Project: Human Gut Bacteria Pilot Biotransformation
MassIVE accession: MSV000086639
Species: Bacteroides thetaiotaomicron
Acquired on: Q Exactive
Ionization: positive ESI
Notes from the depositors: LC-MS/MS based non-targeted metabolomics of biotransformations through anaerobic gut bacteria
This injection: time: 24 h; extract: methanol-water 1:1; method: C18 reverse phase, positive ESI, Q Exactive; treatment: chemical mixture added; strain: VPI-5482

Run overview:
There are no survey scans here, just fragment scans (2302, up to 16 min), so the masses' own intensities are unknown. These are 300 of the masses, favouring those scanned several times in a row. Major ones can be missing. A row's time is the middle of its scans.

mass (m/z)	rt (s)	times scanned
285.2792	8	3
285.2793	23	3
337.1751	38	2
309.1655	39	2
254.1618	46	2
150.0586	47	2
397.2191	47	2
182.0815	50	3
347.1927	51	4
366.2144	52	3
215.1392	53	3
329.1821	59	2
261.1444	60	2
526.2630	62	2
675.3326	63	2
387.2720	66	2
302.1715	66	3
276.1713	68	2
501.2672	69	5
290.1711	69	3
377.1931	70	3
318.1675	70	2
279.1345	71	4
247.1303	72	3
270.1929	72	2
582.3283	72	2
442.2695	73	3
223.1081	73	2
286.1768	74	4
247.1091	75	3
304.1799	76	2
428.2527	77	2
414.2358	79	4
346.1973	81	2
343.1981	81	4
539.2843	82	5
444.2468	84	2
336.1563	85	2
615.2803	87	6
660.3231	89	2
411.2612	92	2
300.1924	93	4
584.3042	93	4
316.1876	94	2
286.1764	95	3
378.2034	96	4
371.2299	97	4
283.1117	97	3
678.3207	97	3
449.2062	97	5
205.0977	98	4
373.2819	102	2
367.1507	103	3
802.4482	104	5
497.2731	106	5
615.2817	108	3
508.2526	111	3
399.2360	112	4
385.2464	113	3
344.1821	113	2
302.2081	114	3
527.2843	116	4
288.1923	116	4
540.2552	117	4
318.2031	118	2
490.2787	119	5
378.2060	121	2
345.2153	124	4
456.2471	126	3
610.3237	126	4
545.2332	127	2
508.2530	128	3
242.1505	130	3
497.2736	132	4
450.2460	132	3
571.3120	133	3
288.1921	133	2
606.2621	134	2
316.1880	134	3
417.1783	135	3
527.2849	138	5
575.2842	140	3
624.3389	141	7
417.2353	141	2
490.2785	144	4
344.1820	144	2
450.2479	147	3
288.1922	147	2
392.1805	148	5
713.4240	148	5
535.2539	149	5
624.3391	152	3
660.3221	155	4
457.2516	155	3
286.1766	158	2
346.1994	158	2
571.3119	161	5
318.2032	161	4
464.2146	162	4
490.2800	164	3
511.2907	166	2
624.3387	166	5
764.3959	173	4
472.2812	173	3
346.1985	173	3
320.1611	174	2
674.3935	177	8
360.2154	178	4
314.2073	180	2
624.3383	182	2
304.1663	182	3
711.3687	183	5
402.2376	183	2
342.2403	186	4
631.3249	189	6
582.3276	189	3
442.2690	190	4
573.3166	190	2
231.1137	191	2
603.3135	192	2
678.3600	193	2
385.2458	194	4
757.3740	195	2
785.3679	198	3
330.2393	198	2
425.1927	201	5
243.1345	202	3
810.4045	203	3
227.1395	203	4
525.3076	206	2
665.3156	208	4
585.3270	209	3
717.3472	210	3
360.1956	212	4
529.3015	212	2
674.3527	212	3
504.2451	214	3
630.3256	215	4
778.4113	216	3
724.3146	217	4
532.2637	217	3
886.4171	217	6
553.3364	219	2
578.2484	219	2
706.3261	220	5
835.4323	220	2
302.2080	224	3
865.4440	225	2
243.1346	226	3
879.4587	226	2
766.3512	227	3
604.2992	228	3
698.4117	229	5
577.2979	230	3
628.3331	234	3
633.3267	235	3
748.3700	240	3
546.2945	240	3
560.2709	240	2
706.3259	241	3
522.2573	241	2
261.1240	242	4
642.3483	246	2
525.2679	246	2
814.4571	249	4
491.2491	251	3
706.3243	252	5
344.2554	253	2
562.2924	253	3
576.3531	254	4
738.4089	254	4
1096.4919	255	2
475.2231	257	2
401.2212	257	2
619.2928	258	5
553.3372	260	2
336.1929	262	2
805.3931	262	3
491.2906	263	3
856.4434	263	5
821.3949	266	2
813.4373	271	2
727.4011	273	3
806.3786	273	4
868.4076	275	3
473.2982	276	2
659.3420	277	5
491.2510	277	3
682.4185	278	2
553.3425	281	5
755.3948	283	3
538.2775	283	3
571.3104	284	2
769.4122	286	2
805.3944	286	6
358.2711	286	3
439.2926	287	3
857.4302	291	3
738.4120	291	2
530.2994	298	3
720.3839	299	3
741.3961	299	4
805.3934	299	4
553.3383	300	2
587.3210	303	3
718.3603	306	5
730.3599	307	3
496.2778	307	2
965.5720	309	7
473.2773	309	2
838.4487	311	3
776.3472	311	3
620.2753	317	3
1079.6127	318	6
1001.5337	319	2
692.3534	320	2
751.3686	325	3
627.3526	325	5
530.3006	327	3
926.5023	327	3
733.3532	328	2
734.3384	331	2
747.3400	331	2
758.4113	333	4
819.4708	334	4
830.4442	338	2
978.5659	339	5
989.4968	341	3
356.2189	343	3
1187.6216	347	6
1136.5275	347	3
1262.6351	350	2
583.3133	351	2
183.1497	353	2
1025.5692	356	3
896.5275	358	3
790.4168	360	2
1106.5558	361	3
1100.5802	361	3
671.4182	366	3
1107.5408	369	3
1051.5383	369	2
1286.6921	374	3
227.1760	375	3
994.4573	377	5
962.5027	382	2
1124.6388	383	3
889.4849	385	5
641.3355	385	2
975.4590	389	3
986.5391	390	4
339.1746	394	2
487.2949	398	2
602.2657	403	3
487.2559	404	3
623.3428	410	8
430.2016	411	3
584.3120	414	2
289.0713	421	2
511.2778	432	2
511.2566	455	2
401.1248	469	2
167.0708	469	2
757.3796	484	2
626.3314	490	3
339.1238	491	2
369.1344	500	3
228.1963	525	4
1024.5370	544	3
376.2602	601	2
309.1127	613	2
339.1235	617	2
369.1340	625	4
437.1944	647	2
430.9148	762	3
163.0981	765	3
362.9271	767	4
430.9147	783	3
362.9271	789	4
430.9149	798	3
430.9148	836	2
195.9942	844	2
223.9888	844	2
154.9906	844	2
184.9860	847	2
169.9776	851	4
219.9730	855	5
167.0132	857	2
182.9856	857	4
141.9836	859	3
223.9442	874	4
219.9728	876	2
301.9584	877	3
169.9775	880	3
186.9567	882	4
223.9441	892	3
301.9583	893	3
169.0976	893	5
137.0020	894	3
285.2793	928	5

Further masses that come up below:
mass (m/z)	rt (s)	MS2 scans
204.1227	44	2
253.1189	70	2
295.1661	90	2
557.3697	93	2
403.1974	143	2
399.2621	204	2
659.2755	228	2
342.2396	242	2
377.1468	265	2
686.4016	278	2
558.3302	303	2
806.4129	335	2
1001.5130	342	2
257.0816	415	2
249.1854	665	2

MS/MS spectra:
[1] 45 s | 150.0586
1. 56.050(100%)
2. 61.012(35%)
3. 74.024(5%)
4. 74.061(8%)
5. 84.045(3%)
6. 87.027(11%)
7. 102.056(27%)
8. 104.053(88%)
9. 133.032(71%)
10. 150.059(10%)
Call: [M+H]+, C5H11NO2S, CSCCC(N)C(=O)O, Methionine [level 2] A positional isomer or stereoisomer could give the same spectrum. Compound class: Organic acids and derivatives > Carboxylic acids and derivatives.
Annotated peaks:
- m/z 56.050 C3H6N+ (loss of C2H6O2S)
- m/z 61.012 C2H5S+ (loss of C3H7NO2)
- m/z 74.024 C2H4NO2+ (loss of C3H8S)
- m/z 74.061 C3H8NO+ (loss of C2H4OS)
- m/z 84.045 C4H6NO+
- m/z 87.027 C4H7S+ (loss of CH5NO2)
- m/z 102.056 C4H8NO2+ (loss of CH4S)
- m/z 104.053 C4H10NS+ (loss of CH2O2)
- m/z 133.032 C5H9O2S+ (loss of NH3)
- m/z 150.059 C5H12NO2S+ (precursor)

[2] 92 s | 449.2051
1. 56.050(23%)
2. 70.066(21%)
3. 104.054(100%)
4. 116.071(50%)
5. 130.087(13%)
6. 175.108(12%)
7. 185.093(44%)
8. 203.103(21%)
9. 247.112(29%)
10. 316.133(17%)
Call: [M+H]+ of C18H32N4O7S; a weak lead is CSCCC(NC(=O)C(NC(=O)C(N)C(C)O)C(C)O)C(=O)N1CCCC1C(=O)O or something close to it. Class: Carboxylic acids and derivatives.
Annotated peaks:
- m/z 56.050 C3H6N+
- m/z 70.066 C4H8N+
- m/z 104.054 C4H10NS+
- m/z 116.071 C5H10NO2+
- m/z 130.087 C6H12NO2+
- m/z 175.108 C7H15N2O3+
- m/z 185.093 C8H13N2O3+
- m/z 203.103 C8H15N2O4+
- m/z 247.112 C10H19N2O3S+
- m/z 316.133 C13H22N3O4S+ (loss of C5H11NO3)

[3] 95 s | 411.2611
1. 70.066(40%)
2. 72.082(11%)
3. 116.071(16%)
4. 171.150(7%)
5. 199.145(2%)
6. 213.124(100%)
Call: [M+H]+ of C20H34N4O5; probably CC(C)C(N)C(=O)NC(C(=O)N1CCCC1C(=O)N1CCCC1C(=O)O)C(C)C or a near isomer. Class: Polypeptides.
Annotated peaks:
- m/z 70.066 C4H8N+
- m/z 72.082 C4H10N+
- m/z 116.071 C5H10NO2+
- m/z 171.150 C9H19N2O+
- m/z 213.124 C10H17N2O3+ (loss of C10H18N2O2)

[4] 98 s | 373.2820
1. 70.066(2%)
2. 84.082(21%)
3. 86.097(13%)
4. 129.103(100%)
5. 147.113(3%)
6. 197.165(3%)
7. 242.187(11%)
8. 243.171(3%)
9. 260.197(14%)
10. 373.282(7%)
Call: [M+H]+ of C18H36N4O4; a weak lead is Lys-Ile-Leu, CCC(C)C(NC(=O)C(N)CCCCN)C(=O)NC(CC(C)C)C(=O)O or something close to it. Class: Polypeptides.
Annotated peaks:
- m/z 84.082 C5H10N+
- m/z 86.097 C5H12N+
- m/z 129.103 C6H13N2O+
- m/z 242.187 C12H24N3O2+ (loss of C6H13NO2)
- m/z 260.197 C12H26N3O3+ (loss of C6H11NO)
- m/z 373.282 C18H37N4O4+ (precursor)

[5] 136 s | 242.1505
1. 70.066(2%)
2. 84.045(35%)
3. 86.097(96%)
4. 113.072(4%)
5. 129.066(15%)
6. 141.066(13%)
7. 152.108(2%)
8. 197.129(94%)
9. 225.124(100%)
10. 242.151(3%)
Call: [M+H]+ of C11H19N3O3; a weak lead is CC(C)CC1NC(=O)C(CCC(N)=O)NC1=O or something close to it. Class: Carboxylic acids and derivatives.
Annotated peaks:
- m/z 84.045 C4H6NO+ (loss of C7H14N2O2)
- m/z 86.097 C5H12N+ (loss of C6H8N2O3)
- m/z 129.066 C5H9N2O2+ (loss of C6H11NO)
- m/z 141.066 C6H9N2O2+ (loss of C5H11NO)
- m/z 197.129 C10H17N2O2+ (loss of CH3NO)
- m/z 225.124 C11H17N2O3+ (loss of NH3)
- m/z 242.151 C11H20N3O3+ (precursor)

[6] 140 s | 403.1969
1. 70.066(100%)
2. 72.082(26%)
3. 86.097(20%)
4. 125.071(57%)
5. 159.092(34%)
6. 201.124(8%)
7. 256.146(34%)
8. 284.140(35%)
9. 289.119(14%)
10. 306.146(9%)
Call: [M+H]+ of C20H26N4O5; probably CC(O)C(NC(=O)C(Cc1c[nH]c2ccccc12)NC(=O)C1CCCN1)C(=O)O or a near isomer. Class: Carboxylic acids and derivatives.
Annotated peaks:
- m/z 70.066 C4H8N+
- m/z 72.082 C4H10N+
- m/z 86.097 C5H12N+
- m/z 125.071 C6H9N2O+
- m/z 159.092 C10H11N2+
- m/z 201.124 C9H17N2O3+
- m/z 256.146 C15H18N3O+ (loss of C5H9NO4)
- m/z 284.140 C16H18N3O2+ (loss of C4H9NO3)
- m/z 289.119 C15H17N2O4+ (loss of C5H10N2O)
- m/z 306.146 C15H20N3O4+ (loss of C5H7NO)

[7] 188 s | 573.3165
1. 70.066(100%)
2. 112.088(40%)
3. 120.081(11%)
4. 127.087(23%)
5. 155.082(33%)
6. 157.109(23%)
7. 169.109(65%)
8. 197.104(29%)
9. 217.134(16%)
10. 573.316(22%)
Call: [M+H]+ of C27H40N8O6; a weak lead is NC(N)=NCCCC(N)C(=O)NCC(=O)N1CCCC1C(=O)NC(Cc1ccccc1)C(=O)N1CCCC1C(=O)O or something close to it. Class: Polypeptides.
Annotated peaks:
- m/z 70.066 C4H8N+
- m/z 112.088 C5H10N3+
- m/z 120.081 C8H10N+
- m/z 127.087 C6H11N2O+
- m/z 155.082 C7H11N2O2+
- m/z 157.109 C6H13N4O+
- m/z 169.109 C7H13N4O+
- m/z 197.104 C8H13N4O2+
- m/z 217.134 C13H17N2O+
- m/z 573.316 C27H41N8O6+ (precursor)
Candidates for C27H40N8O6 [M+H]+, with the chance of each:
- 0.14 NC(N)=NCCCC(N)C(=O)NCC(=O)N1CCCC1C(=O)NC(Cc1ccccc1)C(=O)N1CCCC1C(=O)O
- 0.86 other

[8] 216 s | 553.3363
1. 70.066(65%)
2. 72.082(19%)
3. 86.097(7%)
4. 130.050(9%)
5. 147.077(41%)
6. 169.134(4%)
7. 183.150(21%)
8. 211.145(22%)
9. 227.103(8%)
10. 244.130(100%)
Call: [M+H]+ of C26H44N6O7; a weak lead is CC(C)CC(N)C(=O)N1CCCC1C(=O)NC(C(=O)N1CCCC1C(=O)NC(CCC(N)=O)C(=O)O)C(C)C or something close to it.
Annotated peaks:
- m/z 70.066 C4H8N+
- m/z 72.082 C4H10N+
- m/z 86.097 C5H12N+
- m/z 130.050 C5H8NO3+
- m/z 147.077 C5H11N2O3+
- m/z 169.134 C9H17N2O+
- m/z 183.150 C10H19N2O+
- m/z 211.145 C11H19N2O2+
- m/z 227.103 C10H15N2O4+
- m/z 244.130 C10H18N3O4+

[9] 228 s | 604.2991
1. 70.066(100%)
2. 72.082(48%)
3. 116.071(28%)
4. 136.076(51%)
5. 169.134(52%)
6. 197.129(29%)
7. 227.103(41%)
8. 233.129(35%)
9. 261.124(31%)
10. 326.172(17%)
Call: [M+H]+ of C29H41N5O9; probably beta-casochemotide-1, CC(C)C(NC(=O)C1CCCN1C(=O)C(N)Cc1ccc(O)cc1)C(=O)NC(CCC(=O)O)C(=O)N1CCCC1C(=O)O or a near isomer. Class: Polypeptides.
Annotated peaks:
- m/z 70.066 C4H8N+
- m/z 72.082 C4H10N+
- m/z 116.071 C5H10NO2+
- m/z 136.076 C8H10NO+
- m/z 169.134 C9H17N2O+
- m/z 197.129 C10H17N2O2+
- m/z 227.103 C10H15N2O4+
- m/z 233.129 C13H17N2O2+
- m/z 261.124 C14H17N2O3+
- m/z 326.172 C15H24N3O5+

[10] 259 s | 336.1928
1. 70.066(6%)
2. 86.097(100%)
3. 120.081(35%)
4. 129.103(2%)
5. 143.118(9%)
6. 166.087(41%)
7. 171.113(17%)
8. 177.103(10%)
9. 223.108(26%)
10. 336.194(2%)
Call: [M+H]+ of C17H25N3O4; a weak lead is Ile-Gly-Phe, CCC(C)C(N)C(=O)NCC(=O)NC(Cc1ccccc1)C(=O)O or something close to it. Class: Polypeptides.
Annotated peaks:
- m/z 70.066 C4H8N+
- m/z 86.097 C5H12N+
- m/z 120.081 C8H10N+
- m/z 143.118 C7H15N2O+ (loss of C10H11NO3)
- m/z 166.087 C9H12NO2+ (loss of C8H14N2O2)
- m/z 171.113 C8H15N2O2+ (loss of C9H11NO2)
- m/z 177.103 C10H13N2O+ (loss of C7H13NO3)
- m/z 223.108 C11H15N2O3+ (loss of C6H11NO)
- m/z 336.194 C17H26N3O4+ (precursor)

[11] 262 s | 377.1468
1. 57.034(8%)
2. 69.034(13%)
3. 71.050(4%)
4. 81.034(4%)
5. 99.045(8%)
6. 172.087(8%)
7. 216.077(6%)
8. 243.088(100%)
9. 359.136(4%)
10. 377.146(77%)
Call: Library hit: Riboflavin; C17H20N4O6; [M+H]+; Cc1cc2nc3c(O)nc(=O)nc-3n(CC(O)C(O)C(O)CO)c2cc1C. A positional isomer or stereoisomer could give the same spectrum. Belongs to Pteridines and derivatives.
Annotated peaks:
- m/z 57.034 C3H5O+
- m/z 69.034 C4H5O+
- m/z 71.050 C4H7O+
- m/z 81.034 C5H5O+
- m/z 99.045 C5H7O2+
- m/z 172.087 C10H10N3+
- m/z 216.077 C11H10N3O2+ (loss of C6H11NO4)
- m/z 359.136 C17H19N4O5+ (loss of H2O)
- m/z 377.146 C17H21N4O6+ (precursor)

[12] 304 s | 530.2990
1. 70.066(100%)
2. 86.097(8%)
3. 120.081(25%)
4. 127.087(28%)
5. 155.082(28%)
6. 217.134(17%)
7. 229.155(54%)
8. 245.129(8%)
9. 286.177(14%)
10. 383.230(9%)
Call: [M+H]+ of C27H39N5O6; a weak lead is CCC(C)C(NC(=O)C1CCCN1C(=O)CNC(=O)C1CCCN1C(=O)C(N)Cc1ccccc1)C(=O)O or something close to it. Class: Polypeptides.
Annotated peaks:
- m/z 70.066 C4H8N+
- m/z 86.097 C5H12N+
- m/z 120.081 C8H10N+
- m/z 127.087 C6H11N2O+
- m/z 155.082 C7H11N2O2+
- m/z 217.134 C13H17N2O+
- m/z 229.155 C11H21N2O3+
- m/z 245.129 C14H17N2O2+
- m/z 286.177 C13H24N3O4+
- m/z 383.230 C18H31N4O5+ (loss of C9H9NO)
Candidates for C27H39N5O6 [M+H]+, with the chance of each:
- 0.40 CCC(C)C(NC(=O)C1CCCN1C(=O)CNC(=O)C1CCCN1C(=O)C(N)Cc1ccccc1)C(=O)O
- 0.04 CC(C)CC(NC(=O)C1CCCN1C(=O)CNC(=O)C1CCCN1C(=O)C(N)Cc1ccccc1)C(=O)O (in silico)
- 0.56 other

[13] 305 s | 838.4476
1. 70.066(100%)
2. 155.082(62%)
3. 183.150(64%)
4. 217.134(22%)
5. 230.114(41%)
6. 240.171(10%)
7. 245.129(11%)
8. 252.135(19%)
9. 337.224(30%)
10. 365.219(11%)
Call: [M+H]+ of C41H59N9O10; a weak lead is CCC(C)C(NC(=O)C1CCCN1C(=O)CNC(=O)C1CCCN1C(=O)C(Cc1ccccc1)NC(=O)C1CCCN1)C(=O)N1CCCC1C(=O)NC(CC(N)=O)C(=O)O or something close to it. Class: Peptidomimetics.
Annotated peaks:
- m/z 70.066 C4H8N+
- m/z 155.082 C7H11N2O2+
- m/z 183.150 C10H19N2O+
- m/z 217.134 C13H17N2O+
- m/z 230.114 C9H16N3O4+
- m/z 240.171 C12H22N3O2+
- m/z 245.129 C14H17N2O2+
- m/z 252.135 C12H18N3O3+
Candidates for C41H59N9O10 [M+H]+, with the chance of each:
- 0.42 CCC(C)C(NC(=O)C1CCCN1C(=O)CNC(=O)C1CCCN1C(=O)C(Cc1ccccc1)NC(=O)C1CCCN1)C(=O)N1CCCC1C(=O)NC(CC(N)=O)C(=O)O
- 0.03 CC(C)CC(NC(=O)C1CCCN1C(=O)CNC(=O)C1CCCN1C(=O)C(Cc1ccccc1)NC(=O)C1CCCN1)C(=O)N1CCCC1C(=O)NC(CC(N)=O)C(=O)O (in silico)
- 0.55 other

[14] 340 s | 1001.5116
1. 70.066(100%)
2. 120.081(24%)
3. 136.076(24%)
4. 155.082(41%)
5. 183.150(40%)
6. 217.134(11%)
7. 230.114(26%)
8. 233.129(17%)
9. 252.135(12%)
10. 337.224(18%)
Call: [M+H]+ of C50H68N10O12; a weak lead is CCC(C)C(NC(=O)C1CCCN1C(=O)CNC(=O)C1CCCN1C(=O)C(Cc1ccccc1)NC(=O)C1CCCN1C(=O)C(N)Cc1ccc(O)cc1)C(=O)N1CCCC1C(=O)NC(CC(N)=O)C(=O)O or something close to it.
Annotated peaks:
- m/z 70.066 C4H8N+
- m/z 120.081 C8H10N+
- m/z 136.076 C8H10NO+
- m/z 155.082 C7H11N2O2+
- m/z 183.150 C10H19N2O+
- m/z 217.134 C13H17N2O+
- m/z 230.114 C9H16N3O4+
- m/z 233.129 C13H17N2O2+
- m/z 252.135 C12H18N3O3+
Candidates for C50H68N10O12 [M+H]+, with the chance of each:
- 0.41 CCC(C)C(NC(=O)C1CCCN1C(=O)CNC(=O)C1CCCN1C(=O)C(Cc1ccccc1)NC(=O)C1CCCN1C(=O)C(N)Cc1ccc(O)cc1)C(=O)N1CCCC1C(=O)NC(CC(N)=O)C(=O)O
- 0.59 other

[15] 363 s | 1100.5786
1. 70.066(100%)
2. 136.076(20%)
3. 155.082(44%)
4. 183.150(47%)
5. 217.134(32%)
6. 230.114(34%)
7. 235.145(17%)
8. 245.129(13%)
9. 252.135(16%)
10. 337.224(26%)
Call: [M+H]+ of C55H77N11O13; a weak lead is CCC(C)C(NC(=O)C1CCCN1C(=O)CNC(=O)C1CCCN1C(=O)C(Cc1ccccc1)NC(=O)C1CCCN1C(=O)C(Cc1ccc(O)cc1)NC(=O)C(N)C(C)C)C(=O)N1CCCC1C(=O)NC(CC(N)=O)C(=O)O or something close to it. Class: Carboxylic acids and derivatives.
Annotated peaks:
- m/z 70.066 C4H8N+
- m/z 136.076 C8H10NO+
- m/z 155.082 C7H11N2O2+
- m/z 183.150 C10H19N2O+
- m/z 217.134 C13H17N2O+
- m/z 230.114 C9H16N3O4+
- m/z 235.145 C13H19N2O2+
- m/z 245.129 C14H17N2O2+
- m/z 252.135 C12H18N3O3+

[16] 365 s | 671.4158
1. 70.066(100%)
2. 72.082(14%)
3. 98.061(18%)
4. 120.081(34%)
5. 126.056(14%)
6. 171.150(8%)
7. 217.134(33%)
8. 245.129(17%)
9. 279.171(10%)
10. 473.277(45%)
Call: [M+H]+ of C35H54N6O7; a weak lead is CC(C)CC(NC(=O)C(Cc1ccccc1)NC(=O)C1CCCN1C(=O)C1CCCN1C(=O)C(NC(=O)C(N)C(C)C)C(C)C)C(=O)O or something close to it. Class: Polypeptides.
Annotated peaks:
- m/z 70.066 C4H8N+
- m/z 72.082 C4H10N+
- m/z 98.061 C5H8NO+
- m/z 120.081 C8H10N+
- m/z 126.056 C6H8NO2+
- m/z 171.150 C9H19N2O+
- m/z 217.134 C13H17N2O+
- m/z 245.129 C14H17N2O2+
- m/z 279.171 C15H23N2O3+
- m/z 473.277 C25H37N4O5+ (loss of C10H18N2O2)

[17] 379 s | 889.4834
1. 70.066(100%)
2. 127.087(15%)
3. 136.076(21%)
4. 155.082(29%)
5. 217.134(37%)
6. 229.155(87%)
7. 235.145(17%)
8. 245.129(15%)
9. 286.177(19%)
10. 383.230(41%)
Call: [M+H]+ of C46H64N8O10; a weak lead is CCC(C)C(NC(=O)C1CCCN1C(=O)CNC(=O)C1CCCN1C(=O)C(Cc1ccccc1)NC(=O)C1CCCN1C(=O)C(Cc1ccc(O)cc1)NC(=O)C(N)C(C)C)C(=O)O or something close to it. Class: Carboxylic acids and derivatives.
Annotated peaks:
- m/z 70.066 C4H8N+
- m/z 127.087 C6H11N2O+
- m/z 136.076 C8H10NO+
- m/z 155.082 C7H11N2O2+
- m/z 217.134 C13H17N2O+
- m/z 229.155 C11H21N2O3+
- m/z 235.145 C13H19N2O2+
- m/z 245.129 C14H17N2O2+
- m/z 286.177 C13H24N3O4+
Candidates for C46H64N8O10 [M+H]+, with the chance of each:
- 0.23 CCC(C)C(NC(=O)C1CCCN1C(=O)CNC(=O)C1CCCN1C(=O)C(Cc1ccccc1)NC(=O)C1CCCN1C(=O)C(Cc1ccc(O)cc1)NC(=O)C(N)C(C)C)C(=O)O
- 0.03 CCC(C)C(NC(=O)C1CCCN1C(=O)CNC(=O)C1CCCN1C(=O)C(Cc1ccccc1)NC(=O)C1CCCN1C(=O)C(NC(=O)C(N)Cc1ccc(O)cc1)C(C)C)C(=O)O (in silico)
- 0.74 other

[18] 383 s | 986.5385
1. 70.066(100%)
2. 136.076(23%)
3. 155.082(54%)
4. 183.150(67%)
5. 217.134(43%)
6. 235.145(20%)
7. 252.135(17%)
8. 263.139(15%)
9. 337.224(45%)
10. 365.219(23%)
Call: [M+H]+ of C51H71N9O11; a weak lead is CCC(C)C(NC(=O)C1CCCN1C(=O)CNC(=O)C1CCCN1C(=O)C(Cc1ccccc1)NC(=O)C1CCCN1C(=O)C(Cc1ccc(O)cc1)NC(=O)C(N)C(C)C)C(=O)N1CCCC1C(=O)O or something close to it.
Annotated peaks:
- m/z 70.066 C4H8N+
- m/z 136.076 C8H10NO+
- m/z 155.082 C7H11N2O2+
- m/z 183.150 C10H19N2O+
- m/z 217.134 C13H17N2O+
- m/z 235.145 C13H19N2O2+
- m/z 252.135 C12H18N3O3+
- m/z 263.139 C14H19N2O3+
Candidates for C51H71N9O11 [M+H]+, with the chance of each:
- 0.35 CCC(C)C(NC(=O)C1CCCN1C(=O)CNC(=O)C1CCCN1C(=O)C(Cc1ccccc1)NC(=O)C1CCCN1C(=O)C(Cc1ccc(O)cc1)NC(=O)C(N)C(C)C)C(=O)N1CCCC1C(=O)O
- 0.65 other

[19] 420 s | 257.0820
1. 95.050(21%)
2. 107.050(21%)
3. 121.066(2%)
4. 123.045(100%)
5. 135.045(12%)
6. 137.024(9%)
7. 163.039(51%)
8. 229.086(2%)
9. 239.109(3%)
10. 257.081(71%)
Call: Level 2: Dihydrodaidzein | C15H12O4 | [M+H]+ | O=C1c2ccc(O)cc2OCC1c1ccc(O)cc1 Stereochemistry is not determined. Class: Phenylpropanoids and polyketides / Isoflavonoids.
Annotated peaks:
- m/z 95.050 C6H7O+ from *c1ccc(O)cc1
- m/z 107.050 C7H7O+ (loss of C8H6O3)
- m/z 121.066 C8H9O+ (loss of C7H4O3)
- m/z 123.045 C7H7O2+ (loss of C8H6O2)
- m/z 135.045 C8H7O2+ (loss of C7H6O2)
- m/z 137.024 C7H5O3+ (loss of C8H8O)
- m/z 163.039 C9H7O3+ from *C1COc2cc(O)ccc2C1=O
- m/z 229.086 C14H13O3+ (loss of CO)
- m/z 257.081 C15H13O4+ (precursor)

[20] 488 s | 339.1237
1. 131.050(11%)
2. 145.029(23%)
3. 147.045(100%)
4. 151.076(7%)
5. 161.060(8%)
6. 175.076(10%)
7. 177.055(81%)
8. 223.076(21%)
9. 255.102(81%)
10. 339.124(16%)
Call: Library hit: Demethoxycurcumin; C20H18O5; [M+H]+; COc1cc(C=CC(=O)CC(=O)C=Cc2ccc(O)cc2)ccc1O. Compound class: Phenylpropanoids and polyketides / Diarylheptanoids.
Annotated peaks:
- m/z 131.050 C9H7O+
- m/z 145.029 C9H5O2+ (loss of C11H14O3)
- m/z 147.045 C9H7O2+ coumaroyl acylium
- m/z 151.076 C9H11O2+ (loss of C11H8O3)
- m/z 161.060 C10H9O2+ from *CC(=O)C=Cc1ccc(O)cc1
- m/z 175.076 C11H11O2+ (loss of C9H8O3)
- m/z 177.055 C10H9O3+ feruloyl acylium
- m/z 223.076 C15H11O2+ (loss of C5H8O3)
- m/z 255.102 C16H15O3+ (loss of C4H4O2)
- m/z 339.124 C20H19O5+ (precursor)

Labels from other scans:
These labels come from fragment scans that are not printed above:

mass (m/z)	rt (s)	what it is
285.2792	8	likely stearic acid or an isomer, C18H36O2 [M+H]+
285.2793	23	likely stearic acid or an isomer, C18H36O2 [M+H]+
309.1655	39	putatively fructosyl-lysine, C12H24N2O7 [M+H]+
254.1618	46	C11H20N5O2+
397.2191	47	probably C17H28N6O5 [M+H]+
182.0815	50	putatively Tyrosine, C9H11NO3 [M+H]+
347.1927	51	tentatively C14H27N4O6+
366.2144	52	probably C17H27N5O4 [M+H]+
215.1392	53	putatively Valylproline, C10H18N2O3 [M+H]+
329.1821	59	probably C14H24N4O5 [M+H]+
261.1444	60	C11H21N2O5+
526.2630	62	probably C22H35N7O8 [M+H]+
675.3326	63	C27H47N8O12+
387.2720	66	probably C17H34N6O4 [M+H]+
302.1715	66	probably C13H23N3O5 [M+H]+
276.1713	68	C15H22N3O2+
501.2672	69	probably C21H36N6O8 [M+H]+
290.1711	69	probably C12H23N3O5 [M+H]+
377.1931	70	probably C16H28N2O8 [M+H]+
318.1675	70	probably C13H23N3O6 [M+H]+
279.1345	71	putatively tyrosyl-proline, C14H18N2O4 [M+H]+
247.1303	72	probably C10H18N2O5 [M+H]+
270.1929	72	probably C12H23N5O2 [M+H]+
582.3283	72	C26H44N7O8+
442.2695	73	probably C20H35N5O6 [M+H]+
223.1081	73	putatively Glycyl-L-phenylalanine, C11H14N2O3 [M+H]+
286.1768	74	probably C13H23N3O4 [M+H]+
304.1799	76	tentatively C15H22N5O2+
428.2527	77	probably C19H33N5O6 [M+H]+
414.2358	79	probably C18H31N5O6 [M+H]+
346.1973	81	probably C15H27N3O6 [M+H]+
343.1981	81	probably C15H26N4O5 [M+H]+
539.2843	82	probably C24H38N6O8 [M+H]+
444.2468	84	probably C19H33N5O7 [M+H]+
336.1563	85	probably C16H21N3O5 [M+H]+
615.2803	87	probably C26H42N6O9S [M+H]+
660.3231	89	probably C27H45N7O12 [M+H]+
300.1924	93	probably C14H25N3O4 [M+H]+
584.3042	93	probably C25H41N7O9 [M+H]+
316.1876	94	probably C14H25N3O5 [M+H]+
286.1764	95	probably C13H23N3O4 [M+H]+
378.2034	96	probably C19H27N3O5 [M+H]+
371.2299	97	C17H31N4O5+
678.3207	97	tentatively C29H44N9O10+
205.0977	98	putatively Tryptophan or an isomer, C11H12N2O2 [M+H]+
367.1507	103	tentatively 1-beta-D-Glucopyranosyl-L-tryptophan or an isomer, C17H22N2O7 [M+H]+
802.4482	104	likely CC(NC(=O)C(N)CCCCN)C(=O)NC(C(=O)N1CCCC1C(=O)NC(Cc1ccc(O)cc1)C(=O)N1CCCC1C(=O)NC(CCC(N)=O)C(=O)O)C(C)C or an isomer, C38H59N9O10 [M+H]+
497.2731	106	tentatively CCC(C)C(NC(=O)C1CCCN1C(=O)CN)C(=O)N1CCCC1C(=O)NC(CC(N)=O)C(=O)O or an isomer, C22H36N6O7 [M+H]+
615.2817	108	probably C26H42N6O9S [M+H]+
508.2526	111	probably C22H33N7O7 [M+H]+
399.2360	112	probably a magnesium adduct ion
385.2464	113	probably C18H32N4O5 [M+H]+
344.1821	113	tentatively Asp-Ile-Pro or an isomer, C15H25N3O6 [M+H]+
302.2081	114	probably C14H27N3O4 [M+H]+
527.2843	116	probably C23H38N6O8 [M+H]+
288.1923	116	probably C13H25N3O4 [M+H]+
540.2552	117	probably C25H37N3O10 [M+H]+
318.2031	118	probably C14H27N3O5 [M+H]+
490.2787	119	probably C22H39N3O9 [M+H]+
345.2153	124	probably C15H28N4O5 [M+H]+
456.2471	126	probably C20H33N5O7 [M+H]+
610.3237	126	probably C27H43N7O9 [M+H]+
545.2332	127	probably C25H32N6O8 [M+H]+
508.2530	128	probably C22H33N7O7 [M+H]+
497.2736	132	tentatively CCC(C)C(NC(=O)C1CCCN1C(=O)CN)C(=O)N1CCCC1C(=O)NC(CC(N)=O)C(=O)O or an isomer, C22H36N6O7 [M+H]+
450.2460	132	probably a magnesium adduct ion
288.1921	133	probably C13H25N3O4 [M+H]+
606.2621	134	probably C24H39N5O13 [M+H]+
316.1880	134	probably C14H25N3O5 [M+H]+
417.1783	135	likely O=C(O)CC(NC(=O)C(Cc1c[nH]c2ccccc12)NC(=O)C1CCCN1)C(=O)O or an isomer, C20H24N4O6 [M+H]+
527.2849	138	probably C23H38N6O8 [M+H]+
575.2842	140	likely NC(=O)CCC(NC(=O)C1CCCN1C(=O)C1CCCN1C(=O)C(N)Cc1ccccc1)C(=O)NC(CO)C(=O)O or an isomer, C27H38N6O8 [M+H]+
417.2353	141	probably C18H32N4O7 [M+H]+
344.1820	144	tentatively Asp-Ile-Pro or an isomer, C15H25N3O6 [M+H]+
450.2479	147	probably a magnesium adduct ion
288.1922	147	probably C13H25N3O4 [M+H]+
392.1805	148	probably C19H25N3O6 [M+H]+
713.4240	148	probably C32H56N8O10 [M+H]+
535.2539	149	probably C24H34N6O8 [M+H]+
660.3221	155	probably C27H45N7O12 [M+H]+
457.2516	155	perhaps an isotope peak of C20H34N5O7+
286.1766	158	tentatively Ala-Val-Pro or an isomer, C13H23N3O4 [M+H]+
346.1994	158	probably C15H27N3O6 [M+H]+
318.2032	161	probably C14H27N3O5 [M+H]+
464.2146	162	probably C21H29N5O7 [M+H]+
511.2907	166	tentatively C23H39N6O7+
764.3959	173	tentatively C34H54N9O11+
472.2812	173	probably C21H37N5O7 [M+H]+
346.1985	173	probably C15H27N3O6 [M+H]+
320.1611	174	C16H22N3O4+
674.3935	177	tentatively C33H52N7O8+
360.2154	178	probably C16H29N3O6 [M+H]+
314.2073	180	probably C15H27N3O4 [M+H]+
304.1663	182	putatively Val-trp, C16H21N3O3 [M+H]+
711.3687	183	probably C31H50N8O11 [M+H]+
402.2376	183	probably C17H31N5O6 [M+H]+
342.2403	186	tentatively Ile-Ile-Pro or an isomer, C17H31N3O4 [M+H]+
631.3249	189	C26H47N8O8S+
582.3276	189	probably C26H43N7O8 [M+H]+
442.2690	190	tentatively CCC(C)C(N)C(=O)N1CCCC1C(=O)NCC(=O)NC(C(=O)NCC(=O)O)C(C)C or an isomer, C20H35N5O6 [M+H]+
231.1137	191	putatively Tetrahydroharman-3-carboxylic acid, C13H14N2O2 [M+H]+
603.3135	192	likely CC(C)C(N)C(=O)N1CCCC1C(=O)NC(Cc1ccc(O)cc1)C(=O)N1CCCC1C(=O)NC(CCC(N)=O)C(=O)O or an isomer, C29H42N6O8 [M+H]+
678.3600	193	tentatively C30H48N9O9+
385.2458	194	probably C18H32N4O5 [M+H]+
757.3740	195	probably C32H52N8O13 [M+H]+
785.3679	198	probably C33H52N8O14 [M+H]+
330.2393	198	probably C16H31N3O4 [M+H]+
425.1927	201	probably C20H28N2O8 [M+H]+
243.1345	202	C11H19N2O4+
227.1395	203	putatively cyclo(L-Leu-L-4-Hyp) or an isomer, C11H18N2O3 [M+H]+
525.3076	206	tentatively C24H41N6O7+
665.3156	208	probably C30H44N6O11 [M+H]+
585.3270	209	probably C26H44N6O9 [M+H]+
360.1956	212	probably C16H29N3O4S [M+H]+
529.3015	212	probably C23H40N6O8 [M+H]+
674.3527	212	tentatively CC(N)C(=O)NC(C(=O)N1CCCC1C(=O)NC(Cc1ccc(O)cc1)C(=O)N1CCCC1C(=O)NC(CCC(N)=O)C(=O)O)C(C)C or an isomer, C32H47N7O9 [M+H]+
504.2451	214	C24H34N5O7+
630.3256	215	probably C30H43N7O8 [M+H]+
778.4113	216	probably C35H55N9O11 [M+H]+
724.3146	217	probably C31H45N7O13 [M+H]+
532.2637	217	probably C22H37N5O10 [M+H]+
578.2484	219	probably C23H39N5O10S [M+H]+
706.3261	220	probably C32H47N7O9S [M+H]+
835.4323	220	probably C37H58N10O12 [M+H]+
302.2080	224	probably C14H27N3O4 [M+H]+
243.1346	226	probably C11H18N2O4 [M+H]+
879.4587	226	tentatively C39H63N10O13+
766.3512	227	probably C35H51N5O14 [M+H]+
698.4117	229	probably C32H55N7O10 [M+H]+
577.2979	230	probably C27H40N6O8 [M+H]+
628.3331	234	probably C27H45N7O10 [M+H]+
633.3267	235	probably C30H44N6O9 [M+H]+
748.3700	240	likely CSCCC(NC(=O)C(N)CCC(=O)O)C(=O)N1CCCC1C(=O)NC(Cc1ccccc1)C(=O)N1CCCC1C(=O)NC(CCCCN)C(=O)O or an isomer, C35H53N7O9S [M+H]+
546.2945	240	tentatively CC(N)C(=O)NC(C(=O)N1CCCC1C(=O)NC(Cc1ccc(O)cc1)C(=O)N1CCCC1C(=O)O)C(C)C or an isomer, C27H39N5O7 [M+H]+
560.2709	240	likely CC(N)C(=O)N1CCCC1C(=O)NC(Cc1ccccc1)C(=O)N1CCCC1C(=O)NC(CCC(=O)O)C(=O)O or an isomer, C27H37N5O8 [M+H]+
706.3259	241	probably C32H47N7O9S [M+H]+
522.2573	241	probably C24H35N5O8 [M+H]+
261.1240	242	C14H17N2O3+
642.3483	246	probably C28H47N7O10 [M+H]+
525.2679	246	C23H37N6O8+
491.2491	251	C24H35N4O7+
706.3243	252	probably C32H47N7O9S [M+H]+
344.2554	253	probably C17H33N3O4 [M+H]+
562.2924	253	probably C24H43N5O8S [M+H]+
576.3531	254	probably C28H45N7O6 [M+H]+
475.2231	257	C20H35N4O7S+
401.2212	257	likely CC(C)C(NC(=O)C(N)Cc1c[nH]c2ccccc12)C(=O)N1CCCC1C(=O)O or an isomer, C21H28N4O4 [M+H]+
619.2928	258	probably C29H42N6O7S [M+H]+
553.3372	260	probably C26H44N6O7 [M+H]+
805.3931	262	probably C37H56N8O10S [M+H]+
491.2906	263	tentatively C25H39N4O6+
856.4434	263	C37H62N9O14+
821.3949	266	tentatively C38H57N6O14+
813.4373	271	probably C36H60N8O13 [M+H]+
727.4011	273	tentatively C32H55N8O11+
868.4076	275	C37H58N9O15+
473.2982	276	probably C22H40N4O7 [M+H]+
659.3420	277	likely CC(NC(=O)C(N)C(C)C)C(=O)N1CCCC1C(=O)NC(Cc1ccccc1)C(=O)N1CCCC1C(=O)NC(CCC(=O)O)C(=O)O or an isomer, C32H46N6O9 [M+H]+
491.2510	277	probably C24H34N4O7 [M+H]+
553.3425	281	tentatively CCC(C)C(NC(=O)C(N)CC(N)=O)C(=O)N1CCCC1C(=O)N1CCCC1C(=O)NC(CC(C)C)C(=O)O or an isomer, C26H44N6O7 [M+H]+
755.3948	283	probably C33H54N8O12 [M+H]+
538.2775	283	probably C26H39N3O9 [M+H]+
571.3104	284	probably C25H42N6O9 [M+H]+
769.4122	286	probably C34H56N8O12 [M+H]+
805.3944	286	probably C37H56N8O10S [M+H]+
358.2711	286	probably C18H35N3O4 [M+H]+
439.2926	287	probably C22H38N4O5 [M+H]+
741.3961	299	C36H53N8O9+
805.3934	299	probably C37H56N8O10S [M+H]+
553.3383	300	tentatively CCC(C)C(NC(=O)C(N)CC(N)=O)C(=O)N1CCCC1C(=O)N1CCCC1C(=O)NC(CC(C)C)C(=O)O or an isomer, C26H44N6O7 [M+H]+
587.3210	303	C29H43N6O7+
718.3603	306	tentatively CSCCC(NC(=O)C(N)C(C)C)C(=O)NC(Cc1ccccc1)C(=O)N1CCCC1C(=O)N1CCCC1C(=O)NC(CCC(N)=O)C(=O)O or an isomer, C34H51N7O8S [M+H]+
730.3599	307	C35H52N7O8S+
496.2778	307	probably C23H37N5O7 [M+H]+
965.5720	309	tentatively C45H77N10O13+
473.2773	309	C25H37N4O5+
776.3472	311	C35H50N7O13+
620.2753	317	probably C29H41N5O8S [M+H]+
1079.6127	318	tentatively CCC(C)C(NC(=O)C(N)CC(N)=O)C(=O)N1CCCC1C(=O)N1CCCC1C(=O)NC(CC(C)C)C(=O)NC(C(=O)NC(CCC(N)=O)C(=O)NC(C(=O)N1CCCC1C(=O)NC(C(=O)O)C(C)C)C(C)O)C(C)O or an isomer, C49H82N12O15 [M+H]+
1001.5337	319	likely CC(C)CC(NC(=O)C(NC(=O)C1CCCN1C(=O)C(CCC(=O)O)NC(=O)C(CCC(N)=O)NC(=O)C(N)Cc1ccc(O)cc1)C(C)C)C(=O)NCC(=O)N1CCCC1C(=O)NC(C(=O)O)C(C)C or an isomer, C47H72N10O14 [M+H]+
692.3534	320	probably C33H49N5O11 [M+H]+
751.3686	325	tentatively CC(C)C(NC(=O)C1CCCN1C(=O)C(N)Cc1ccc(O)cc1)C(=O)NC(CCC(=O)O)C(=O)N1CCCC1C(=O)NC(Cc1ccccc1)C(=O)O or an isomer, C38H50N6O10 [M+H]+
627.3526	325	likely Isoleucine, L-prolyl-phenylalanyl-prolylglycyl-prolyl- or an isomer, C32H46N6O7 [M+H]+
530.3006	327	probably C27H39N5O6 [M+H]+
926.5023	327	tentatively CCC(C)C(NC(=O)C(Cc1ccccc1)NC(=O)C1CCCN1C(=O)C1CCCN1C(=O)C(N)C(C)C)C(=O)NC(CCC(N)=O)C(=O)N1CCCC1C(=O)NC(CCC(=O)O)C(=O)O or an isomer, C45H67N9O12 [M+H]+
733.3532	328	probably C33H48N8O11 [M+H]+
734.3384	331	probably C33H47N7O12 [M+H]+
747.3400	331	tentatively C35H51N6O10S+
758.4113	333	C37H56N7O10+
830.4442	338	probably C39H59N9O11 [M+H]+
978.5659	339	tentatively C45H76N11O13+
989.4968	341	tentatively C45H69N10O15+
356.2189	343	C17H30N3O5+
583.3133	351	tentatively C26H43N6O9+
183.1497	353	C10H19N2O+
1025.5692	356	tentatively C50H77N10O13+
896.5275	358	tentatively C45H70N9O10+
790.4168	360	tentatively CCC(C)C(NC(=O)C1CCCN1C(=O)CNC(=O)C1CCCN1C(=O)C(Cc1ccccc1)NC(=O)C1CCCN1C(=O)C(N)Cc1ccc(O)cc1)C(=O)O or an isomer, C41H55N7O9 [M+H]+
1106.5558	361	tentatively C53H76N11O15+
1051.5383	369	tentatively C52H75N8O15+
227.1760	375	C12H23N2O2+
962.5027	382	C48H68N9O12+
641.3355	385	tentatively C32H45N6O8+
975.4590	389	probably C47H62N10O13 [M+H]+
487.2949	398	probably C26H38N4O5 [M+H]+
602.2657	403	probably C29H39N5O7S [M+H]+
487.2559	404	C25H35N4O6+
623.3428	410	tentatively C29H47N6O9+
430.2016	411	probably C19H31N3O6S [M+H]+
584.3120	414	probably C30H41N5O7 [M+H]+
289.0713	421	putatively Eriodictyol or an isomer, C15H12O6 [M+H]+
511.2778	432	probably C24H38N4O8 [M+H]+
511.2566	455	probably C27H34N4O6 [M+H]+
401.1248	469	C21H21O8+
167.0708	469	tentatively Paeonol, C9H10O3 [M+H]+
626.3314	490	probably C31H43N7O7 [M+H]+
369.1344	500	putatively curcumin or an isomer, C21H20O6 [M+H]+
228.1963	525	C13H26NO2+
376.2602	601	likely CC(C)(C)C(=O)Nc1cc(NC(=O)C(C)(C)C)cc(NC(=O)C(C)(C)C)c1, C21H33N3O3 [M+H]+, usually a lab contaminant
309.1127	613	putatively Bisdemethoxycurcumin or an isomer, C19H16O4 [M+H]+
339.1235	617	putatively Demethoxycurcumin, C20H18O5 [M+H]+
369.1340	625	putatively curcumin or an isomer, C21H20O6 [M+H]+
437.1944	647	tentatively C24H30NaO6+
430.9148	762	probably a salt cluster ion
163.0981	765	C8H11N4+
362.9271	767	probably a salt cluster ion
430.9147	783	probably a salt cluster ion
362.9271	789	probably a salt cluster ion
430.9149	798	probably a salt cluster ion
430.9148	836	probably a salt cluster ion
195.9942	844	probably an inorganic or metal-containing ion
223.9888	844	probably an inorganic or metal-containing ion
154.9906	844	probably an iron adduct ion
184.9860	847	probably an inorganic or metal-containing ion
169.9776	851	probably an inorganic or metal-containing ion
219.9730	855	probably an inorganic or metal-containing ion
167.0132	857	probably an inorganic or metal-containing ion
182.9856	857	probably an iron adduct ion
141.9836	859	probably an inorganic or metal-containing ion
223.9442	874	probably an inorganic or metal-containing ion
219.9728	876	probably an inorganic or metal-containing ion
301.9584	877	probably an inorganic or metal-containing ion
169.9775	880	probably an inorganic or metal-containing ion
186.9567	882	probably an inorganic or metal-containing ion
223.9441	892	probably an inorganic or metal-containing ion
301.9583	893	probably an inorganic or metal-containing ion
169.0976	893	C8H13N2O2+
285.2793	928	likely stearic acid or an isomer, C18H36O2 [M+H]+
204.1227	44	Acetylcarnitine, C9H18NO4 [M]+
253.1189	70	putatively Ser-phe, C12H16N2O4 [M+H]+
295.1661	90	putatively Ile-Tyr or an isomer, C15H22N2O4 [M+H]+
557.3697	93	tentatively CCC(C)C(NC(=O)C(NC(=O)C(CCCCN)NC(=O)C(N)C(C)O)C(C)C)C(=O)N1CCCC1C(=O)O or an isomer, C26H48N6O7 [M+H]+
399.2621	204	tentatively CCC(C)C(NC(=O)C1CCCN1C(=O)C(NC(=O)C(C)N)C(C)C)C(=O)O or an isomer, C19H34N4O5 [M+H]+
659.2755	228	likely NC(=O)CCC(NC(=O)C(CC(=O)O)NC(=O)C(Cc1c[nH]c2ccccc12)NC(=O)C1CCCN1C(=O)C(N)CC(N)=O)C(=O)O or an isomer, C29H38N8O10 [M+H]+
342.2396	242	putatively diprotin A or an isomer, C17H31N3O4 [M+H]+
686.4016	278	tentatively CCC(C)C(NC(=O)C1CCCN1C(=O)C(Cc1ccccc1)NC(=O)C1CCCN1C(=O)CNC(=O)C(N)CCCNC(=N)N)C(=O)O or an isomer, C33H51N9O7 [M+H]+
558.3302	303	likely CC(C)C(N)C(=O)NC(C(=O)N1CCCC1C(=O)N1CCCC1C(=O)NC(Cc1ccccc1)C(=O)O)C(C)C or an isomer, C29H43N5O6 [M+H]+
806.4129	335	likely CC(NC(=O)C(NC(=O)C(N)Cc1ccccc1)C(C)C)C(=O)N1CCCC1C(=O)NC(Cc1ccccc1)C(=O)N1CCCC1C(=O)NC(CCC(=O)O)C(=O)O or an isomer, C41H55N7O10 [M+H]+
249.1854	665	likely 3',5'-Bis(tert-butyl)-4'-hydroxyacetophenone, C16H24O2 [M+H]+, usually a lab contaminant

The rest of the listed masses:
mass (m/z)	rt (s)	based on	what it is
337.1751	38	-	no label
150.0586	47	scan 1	putatively Methionine, C5H11NO2S [M+H]+
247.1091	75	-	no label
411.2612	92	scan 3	likely CC(C)C(N)C(=O)NC(C(=O)N1CCCC1C(=O)N1CCCC1C(=O)O)C(C)C or an isomer, C20H34N4O5 [M+H]+
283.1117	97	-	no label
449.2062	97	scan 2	tentatively CSCCC(NC(=O)C(NC(=O)C(N)C(C)O)C(C)O)C(=O)N1CCCC1C(=O)O or an isomer, C18H32N4O7S [M+H]+
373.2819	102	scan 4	tentatively Lys-Ile-Leu or an isomer, C18H36N4O4 [M+H]+
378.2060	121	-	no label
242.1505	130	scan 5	tentatively CC(C)CC1NC(=O)C(CCC(N)=O)NC1=O or an isomer, C11H19N3O3 [M+H]+
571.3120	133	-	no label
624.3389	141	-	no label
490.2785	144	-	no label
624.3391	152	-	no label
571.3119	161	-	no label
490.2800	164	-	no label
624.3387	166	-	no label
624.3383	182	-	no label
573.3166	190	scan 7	tentatively NC(N)=NCCCC(N)C(=O)NCC(=O)N1CCCC1C(=O)NC(Cc1ccccc1)C(=O)N1CCCC1C(=O)O or an isomer, C27H40N8O6 [M+H]+
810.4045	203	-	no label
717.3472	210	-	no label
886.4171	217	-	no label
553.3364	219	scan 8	tentatively CC(C)CC(N)C(=O)N1CCCC1C(=O)NC(C(=O)N1CCCC1C(=O)NC(CCC(N)=O)C(=O)O)C(C)C or an isomer, C26H44N6O7 [M+H]+
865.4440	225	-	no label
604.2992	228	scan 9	likely beta-casochemotide-1 or an isomer, C29H41N5O9 [M+H]+
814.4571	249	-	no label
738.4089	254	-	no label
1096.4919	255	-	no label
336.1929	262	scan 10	tentatively Ile-Gly-Phe or an isomer, C17H25N3O4 [M+H]+
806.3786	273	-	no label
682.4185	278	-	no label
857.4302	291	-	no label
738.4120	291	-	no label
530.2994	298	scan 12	tentatively CCC(C)C(NC(=O)C1CCCN1C(=O)CNC(=O)C1CCCN1C(=O)C(N)Cc1ccccc1)C(=O)O or an isomer, C27H39N5O6 [M+H]+
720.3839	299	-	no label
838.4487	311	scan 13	tentatively CCC(C)C(NC(=O)C1CCCN1C(=O)CNC(=O)C1CCCN1C(=O)C(Cc1ccccc1)NC(=O)C1CCCN1)C(=O)N1CCCC1C(=O)NC(CC(N)=O)C(=O)O or an isomer, C41H59N9O10 [M+H]+
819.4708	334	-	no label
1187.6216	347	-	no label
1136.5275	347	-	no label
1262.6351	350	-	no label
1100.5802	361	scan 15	tentatively CCC(C)C(NC(=O)C1CCCN1C(=O)CNC(=O)C1CCCN1C(=O)C(Cc1ccccc1)NC(=O)C1CCCN1C(=O)C(Cc1ccc(O)cc1)NC(=O)C(N)C(C)C)C(=O)N1CCCC1C(=O)NC(CC(N)=O)C(=O)O or an isomer, C55H77N11O13 [M+H]+
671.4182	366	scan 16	tentatively CC(C)CC(NC(=O)C(Cc1ccccc1)NC(=O)C1CCCN1C(=O)C1CCCN1C(=O)C(NC(=O)C(N)C(C)C)C(C)C)C(=O)O or an isomer, C35H54N6O7 [M+H]+
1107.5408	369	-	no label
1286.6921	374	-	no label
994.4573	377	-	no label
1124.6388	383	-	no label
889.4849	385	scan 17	tentatively CCC(C)C(NC(=O)C1CCCN1C(=O)CNC(=O)C1CCCN1C(=O)C(Cc1ccccc1)NC(=O)C1CCCN1C(=O)C(Cc1ccc(O)cc1)NC(=O)C(N)C(C)C)C(=O)O or an isomer, C46H64N8O10 [M+H]+
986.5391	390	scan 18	tentatively CCC(C)C(NC(=O)C1CCCN1C(=O)CNC(=O)C1CCCN1C(=O)C(Cc1ccccc1)NC(=O)C1CCCN1C(=O)C(Cc1ccc(O)cc1)NC(=O)C(N)C(C)C)C(=O)N1CCCC1C(=O)O or an isomer, C51H71N9O11 [M+H]+
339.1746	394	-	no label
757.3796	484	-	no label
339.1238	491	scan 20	putatively Demethoxycurcumin, C20H18O5 [M+H]+
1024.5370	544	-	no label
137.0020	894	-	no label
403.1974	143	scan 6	likely CC(O)C(NC(=O)C(Cc1c[nH]c2ccccc12)NC(=O)C1CCCN1)C(=O)O or an isomer, C20H26N4O5 [M+H]+
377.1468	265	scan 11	putatively Riboflavin, C17H20N4O6 [M+H]+
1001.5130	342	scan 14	tentatively CCC(C)C(NC(=O)C1CCCN1C(=O)CNC(=O)C1CCCN1C(=O)C(Cc1ccccc1)NC(=O)C1CCCN1C(=O)C(N)Cc1ccc(O)cc1)C(=O)N1CCCC1C(=O)NC(CC(N)=O)C(=O)O or an isomer, C50H68N10O12 [M+H]+
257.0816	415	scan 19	putatively Dihydrodaidzein, C15H12O4 [M+H]+

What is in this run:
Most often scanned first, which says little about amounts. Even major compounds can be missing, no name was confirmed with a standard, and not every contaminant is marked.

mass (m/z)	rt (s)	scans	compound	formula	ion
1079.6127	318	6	tentatively CCC(C)C(NC(=O)C(N)CC(N)=O)C(=O)N1CCCC1C(=O)N1CCCC1C(=O)NC(CC(C)C)C(=O)NC(C(=O)NC(CCC(N)=O)C(=O)NC(C(=O)N1CCCC1C(=O)NC(C(=O)O)C(C)C)C(C)O)C(C)O or an isomer	C49H82N12O15	[M+H]+
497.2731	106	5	tentatively CCC(C)C(NC(=O)C1CCCN1C(=O)CN)C(=O)N1CCCC1C(=O)NC(CC(N)=O)C(=O)O or an isomer	C22H36N6O7	[M+H]+
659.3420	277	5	likely CC(NC(=O)C(N)C(C)C)C(=O)N1CCCC1C(=O)NC(Cc1ccccc1)C(=O)N1CCCC1C(=O)NC(CCC(=O)O)C(=O)O or an isomer	C32H46N6O9	[M+H]+
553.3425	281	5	tentatively CCC(C)C(NC(=O)C(N)CC(N)=O)C(=O)N1CCCC1C(=O)N1CCCC1C(=O)NC(CC(C)C)C(=O)O or an isomer	C26H44N6O7	[M+H]+
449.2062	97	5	tentatively CSCCC(NC(=O)C(NC(=O)C(N)C(C)O)C(C)O)C(=O)N1CCCC1C(=O)O or an isomer	C18H32N4O7S	[M+H]+
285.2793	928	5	likely stearic acid or an isomer	C18H36O2	[M+H]+
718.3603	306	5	tentatively CSCCC(NC(=O)C(N)C(C)C)C(=O)NC(Cc1ccccc1)C(=O)N1CCCC1C(=O)N1CCCC1C(=O)NC(CCC(N)=O)C(=O)O or an isomer	C34H51N7O8S	[M+H]+
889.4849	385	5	tentatively CCC(C)C(NC(=O)C1CCCN1C(=O)CNC(=O)C1CCCN1C(=O)C(Cc1ccccc1)NC(=O)C1CCCN1C(=O)C(Cc1ccc(O)cc1)NC(=O)C(N)C(C)C)C(=O)O or an isomer	C46H64N8O10	[M+H]+
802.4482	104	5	likely CC(NC(=O)C(N)CCCCN)C(=O)NC(C(=O)N1CCCC1C(=O)NC(Cc1ccc(O)cc1)C(=O)N1CCCC1C(=O)NC(CCC(N)=O)C(=O)O)C(C)C or an isomer	C38H59N9O10	[M+H]+
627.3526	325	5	likely Isoleucine, L-prolyl-phenylalanyl-prolylglycyl-prolyl- or an isomer	C32H46N6O7	[M+H]+
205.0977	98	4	putatively Tryptophan or an isomer	C11H12N2O2	[M+H]+
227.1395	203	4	putatively cyclo(L-Leu-L-4-Hyp) or an isomer	C11H18N2O3	[M+H]+
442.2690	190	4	tentatively CCC(C)C(N)C(=O)N1CCCC1C(=O)NCC(=O)NC(C(=O)NCC(=O)O)C(C)C or an isomer	C20H35N5O6	[M+H]+
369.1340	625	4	putatively curcumin or an isomer	C21H20O6	[M+H]+
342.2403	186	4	tentatively Ile-Ile-Pro or an isomer	C17H31N3O4	[M+H]+
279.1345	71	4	putatively tyrosyl-proline	C14H18N2O4	[M+H]+
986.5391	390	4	tentatively CCC(C)C(NC(=O)C1CCCN1C(=O)CNC(=O)C1CCCN1C(=O)C(Cc1ccccc1)NC(=O)C1CCCN1C(=O)C(Cc1ccc(O)cc1)NC(=O)C(N)C(C)C)C(=O)N1CCCC1C(=O)O or an isomer	C51H71N9O11	[M+H]+
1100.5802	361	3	tentatively CCC(C)C(NC(=O)C1CCCN1C(=O)CNC(=O)C1CCCN1C(=O)C(Cc1ccccc1)NC(=O)C1CCCN1C(=O)C(Cc1ccc(O)cc1)NC(=O)C(N)C(C)C)C(=O)N1CCCC1C(=O)NC(CC(N)=O)C(=O)O or an isomer	C55H77N11O13	[M+H]+
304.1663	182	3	putatively Val-trp	C16H21N3O3	[M+H]+
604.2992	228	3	likely beta-casochemotide-1 or an isomer	C29H41N5O9	[M+H]+
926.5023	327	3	tentatively CCC(C)C(NC(=O)C(Cc1ccccc1)NC(=O)C1CCCN1C(=O)C1CCCN1C(=O)C(N)C(C)C)C(=O)NC(CCC(N)=O)C(=O)N1CCCC1C(=O)NC(CCC(=O)O)C(=O)O or an isomer	C45H67N9O12	[M+H]+
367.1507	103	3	tentatively 1-beta-D-Glucopyranosyl-L-tryptophan or an isomer	C17H22N2O7	[M+H]+
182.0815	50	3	putatively Tyrosine	C9H11NO3	[M+H]+
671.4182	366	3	tentatively CC(C)CC(NC(=O)C(Cc1ccccc1)NC(=O)C1CCCN1C(=O)C1CCCN1C(=O)C(NC(=O)C(N)C(C)C)C(C)C)C(=O)O or an isomer	C35H54N6O7	[M+H]+
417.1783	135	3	likely O=C(O)CC(NC(=O)C(Cc1c[nH]c2ccccc12)NC(=O)C1CCCN1)C(=O)O or an isomer	C20H24N4O6	[M+H]+
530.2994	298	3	tentatively CCC(C)C(NC(=O)C1CCCN1C(=O)CNC(=O)C1CCCN1C(=O)C(N)Cc1ccccc1)C(=O)O or an isomer	C27H39N5O6	[M+H]+
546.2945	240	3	tentatively CC(N)C(=O)NC(C(=O)N1CCCC1C(=O)NC(Cc1ccc(O)cc1)C(=O)N1CCCC1C(=O)O)C(C)C or an isomer	C27H39N5O7	[M+H]+
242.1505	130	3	tentatively CC(C)CC1NC(=O)C(CCC(N)=O)NC1=O or an isomer	C11H19N3O3	[M+H]+
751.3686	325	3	tentatively CC(C)C(NC(=O)C1CCCN1C(=O)C(N)Cc1ccc(O)cc1)C(=O)NC(CCC(=O)O)C(=O)N1CCCC1C(=O)NC(Cc1ccccc1)C(=O)O or an isomer	C38H50N6O10	[M+H]+
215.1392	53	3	putatively Valylproline	C10H18N2O3	[M+H]+
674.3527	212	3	tentatively CC(N)C(=O)NC(C(=O)N1CCCC1C(=O)NC(Cc1ccc(O)cc1)C(=O)N1CCCC1C(=O)NC(CCC(N)=O)C(=O)O)C(C)C or an isomer	C32H47N7O9	[M+H]+
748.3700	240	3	likely CSCCC(NC(=O)C(N)CCC(=O)O)C(=O)N1CCCC1C(=O)NC(Cc1ccccc1)C(=O)N1CCCC1C(=O)NC(CCCCN)C(=O)O or an isomer	C35H53N7O9S	[M+H]+
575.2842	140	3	likely NC(=O)CCC(NC(=O)C1CCCN1C(=O)C1CCCN1C(=O)C(N)Cc1ccccc1)C(=O)NC(CO)C(=O)O or an isomer	C27H38N6O8	[M+H]+
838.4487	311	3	tentatively CCC(C)C(NC(=O)C1CCCN1C(=O)CNC(=O)C1CCCN1C(=O)C(Cc1ccccc1)NC(=O)C1CCCN1)C(=O)N1CCCC1C(=O)NC(CC(N)=O)C(=O)O or an isomer	C41H59N9O10	[M+H]+
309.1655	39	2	putatively fructosyl-lysine	C12H24N2O7	[M+H]+
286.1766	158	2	tentatively Ala-Val-Pro or an isomer	C13H23N3O4	[M+H]+
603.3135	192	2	likely CC(C)C(N)C(=O)N1CCCC1C(=O)NC(Cc1ccc(O)cc1)C(=O)N1CCCC1C(=O)NC(CCC(N)=O)C(=O)O or an isomer	C29H42N6O8	[M+H]+
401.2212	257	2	likely CC(C)C(NC(=O)C(N)Cc1c[nH]c2ccccc12)C(=O)N1CCCC1C(=O)O or an isomer	C21H28N4O4	[M+H]+
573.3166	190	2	tentatively NC(N)=NCCCC(N)C(=O)NCC(=O)N1CCCC1C(=O)NC(Cc1ccccc1)C(=O)N1CCCC1C(=O)O or an isomer	C27H40N8O6	[M+H]+
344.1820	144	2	tentatively Asp-Ile-Pro or an isomer	C15H25N3O6	[M+H]+
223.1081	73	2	putatively Glycyl-L-phenylalanine	C11H14N2O3	[M+H]+
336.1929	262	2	tentatively Ile-Gly-Phe or an isomer	C17H25N3O4	[M+H]+
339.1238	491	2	putatively Demethoxycurcumin	C20H18O5	[M+H]+
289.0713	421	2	putatively Eriodictyol or an isomer	C15H12O6	[M+H]+
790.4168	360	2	tentatively CCC(C)C(NC(=O)C1CCCN1C(=O)CNC(=O)C1CCCN1C(=O)C(Cc1ccccc1)NC(=O)C1CCCN1C(=O)C(N)Cc1ccc(O)cc1)C(=O)O or an isomer	C41H55N7O9	[M+H]+
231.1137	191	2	putatively Tetrahydroharman-3-carboxylic acid	C13H14N2O2	[M+H]+
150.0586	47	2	putatively Methionine	C5H11NO2S	[M+H]+
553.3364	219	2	tentatively CC(C)CC(N)C(=O)N1CCCC1C(=O)NC(C(=O)N1CCCC1C(=O)NC(CCC(N)=O)C(=O)O)C(C)C or an isomer	C26H44N6O7	[M+H]+
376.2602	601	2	likely CC(C)(C)C(=O)Nc1cc(NC(=O)C(C)(C)C)cc(NC(=O)C(C)(C)C)c1, usually a lab contaminant	C21H33N3O3	[M+H]+
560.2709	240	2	likely CC(N)C(=O)N1CCCC1C(=O)NC(Cc1ccccc1)C(=O)N1CCCC1C(=O)NC(CCC(=O)O)C(=O)O or an isomer	C27H37N5O8	[M+H]+
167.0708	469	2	tentatively Paeonol	C9H10O3	[M+H]+
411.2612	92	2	likely CC(C)C(N)C(=O)NC(C(=O)N1CCCC1C(=O)N1CCCC1C(=O)O)C(C)C or an isomer	C20H34N4O5	[M+H]+
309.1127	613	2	putatively Bisdemethoxycurcumin or an isomer	C19H16O4	[M+H]+
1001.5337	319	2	likely CC(C)CC(NC(=O)C(NC(=O)C1CCCN1C(=O)C(CCC(=O)O)NC(=O)C(CCC(N)=O)NC(=O)C(N)Cc1ccc(O)cc1)C(C)C)C(=O)NCC(=O)N1CCCC1C(=O)NC(C(=O)O)C(C)C or an isomer	C47H72N10O14	[M+H]+
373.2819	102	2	tentatively Lys-Ile-Leu or an isomer	C18H36N4O4	[M+H]+
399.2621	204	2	tentatively CCC(C)C(NC(=O)C1CCCN1C(=O)C(NC(=O)C(C)N)C(C)C)C(=O)O or an isomer	C19H34N4O5	[M+H]+
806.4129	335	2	likely CC(NC(=O)C(NC(=O)C(N)Cc1ccccc1)C(C)C)C(=O)N1CCCC1C(=O)NC(Cc1ccccc1)C(=O)N1CCCC1C(=O)NC(CCC(=O)O)C(=O)O or an isomer	C41H55N7O10	[M+H]+
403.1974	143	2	likely CC(O)C(NC(=O)C(Cc1c[nH]c2ccccc12)NC(=O)C1CCCN1)C(=O)O or an isomer	C20H26N4O5	[M+H]+
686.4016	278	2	tentatively CCC(C)C(NC(=O)C1CCCN1C(=O)C(Cc1ccccc1)NC(=O)C1CCCN1C(=O)CNC(=O)C(N)CCCNC(=N)N)C(=O)O or an isomer	C33H51N9O7	[M+H]+
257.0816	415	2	putatively Dihydrodaidzein	C15H12O4	[M+H]+
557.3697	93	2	tentatively CCC(C)C(NC(=O)C(NC(=O)C(CCCCN)NC(=O)C(N)C(C)O)C(C)C)C(=O)N1CCCC1C(=O)O or an isomer	C26H48N6O7	[M+H]+
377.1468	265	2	putatively Riboflavin	C17H20N4O6	[M+H]+
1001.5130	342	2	tentatively CCC(C)C(NC(=O)C1CCCN1C(=O)CNC(=O)C1CCCN1C(=O)C(Cc1ccccc1)NC(=O)C1CCCN1C(=O)C(N)Cc1ccc(O)cc1)C(=O)N1CCCC1C(=O)NC(CC(N)=O)C(=O)O or an isomer	C50H68N10O12	[M+H]+
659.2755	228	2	likely NC(=O)CCC(NC(=O)C(CC(=O)O)NC(=O)C(Cc1c[nH]c2ccccc12)NC(=O)C1CCCN1C(=O)C(N)CC(N)=O)C(=O)O or an isomer	C29H38N8O10	[M+H]+
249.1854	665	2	likely 3',5'-Bis(tert-butyl)-4'-hydroxyacetophenone, usually a lab contaminant	C16H24O2	[M+H]+
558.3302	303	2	likely CC(C)C(N)C(=O)NC(C(=O)N1CCCC1C(=O)N1CCCC1C(=O)NC(Cc1ccccc1)C(=O)O)C(C)C or an isomer	C29H43N5O6	[M+H]+
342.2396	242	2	putatively diprotin A or an isomer	C17H31N3O4	[M+H]+
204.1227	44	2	Acetylcarnitine	C9H18NO4	[M]+
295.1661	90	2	putatively Ile-Tyr or an isomer	C15H22N2O4	[M+H]+
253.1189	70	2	putatively Ser-phe	C12H16N2O4	[M+H]+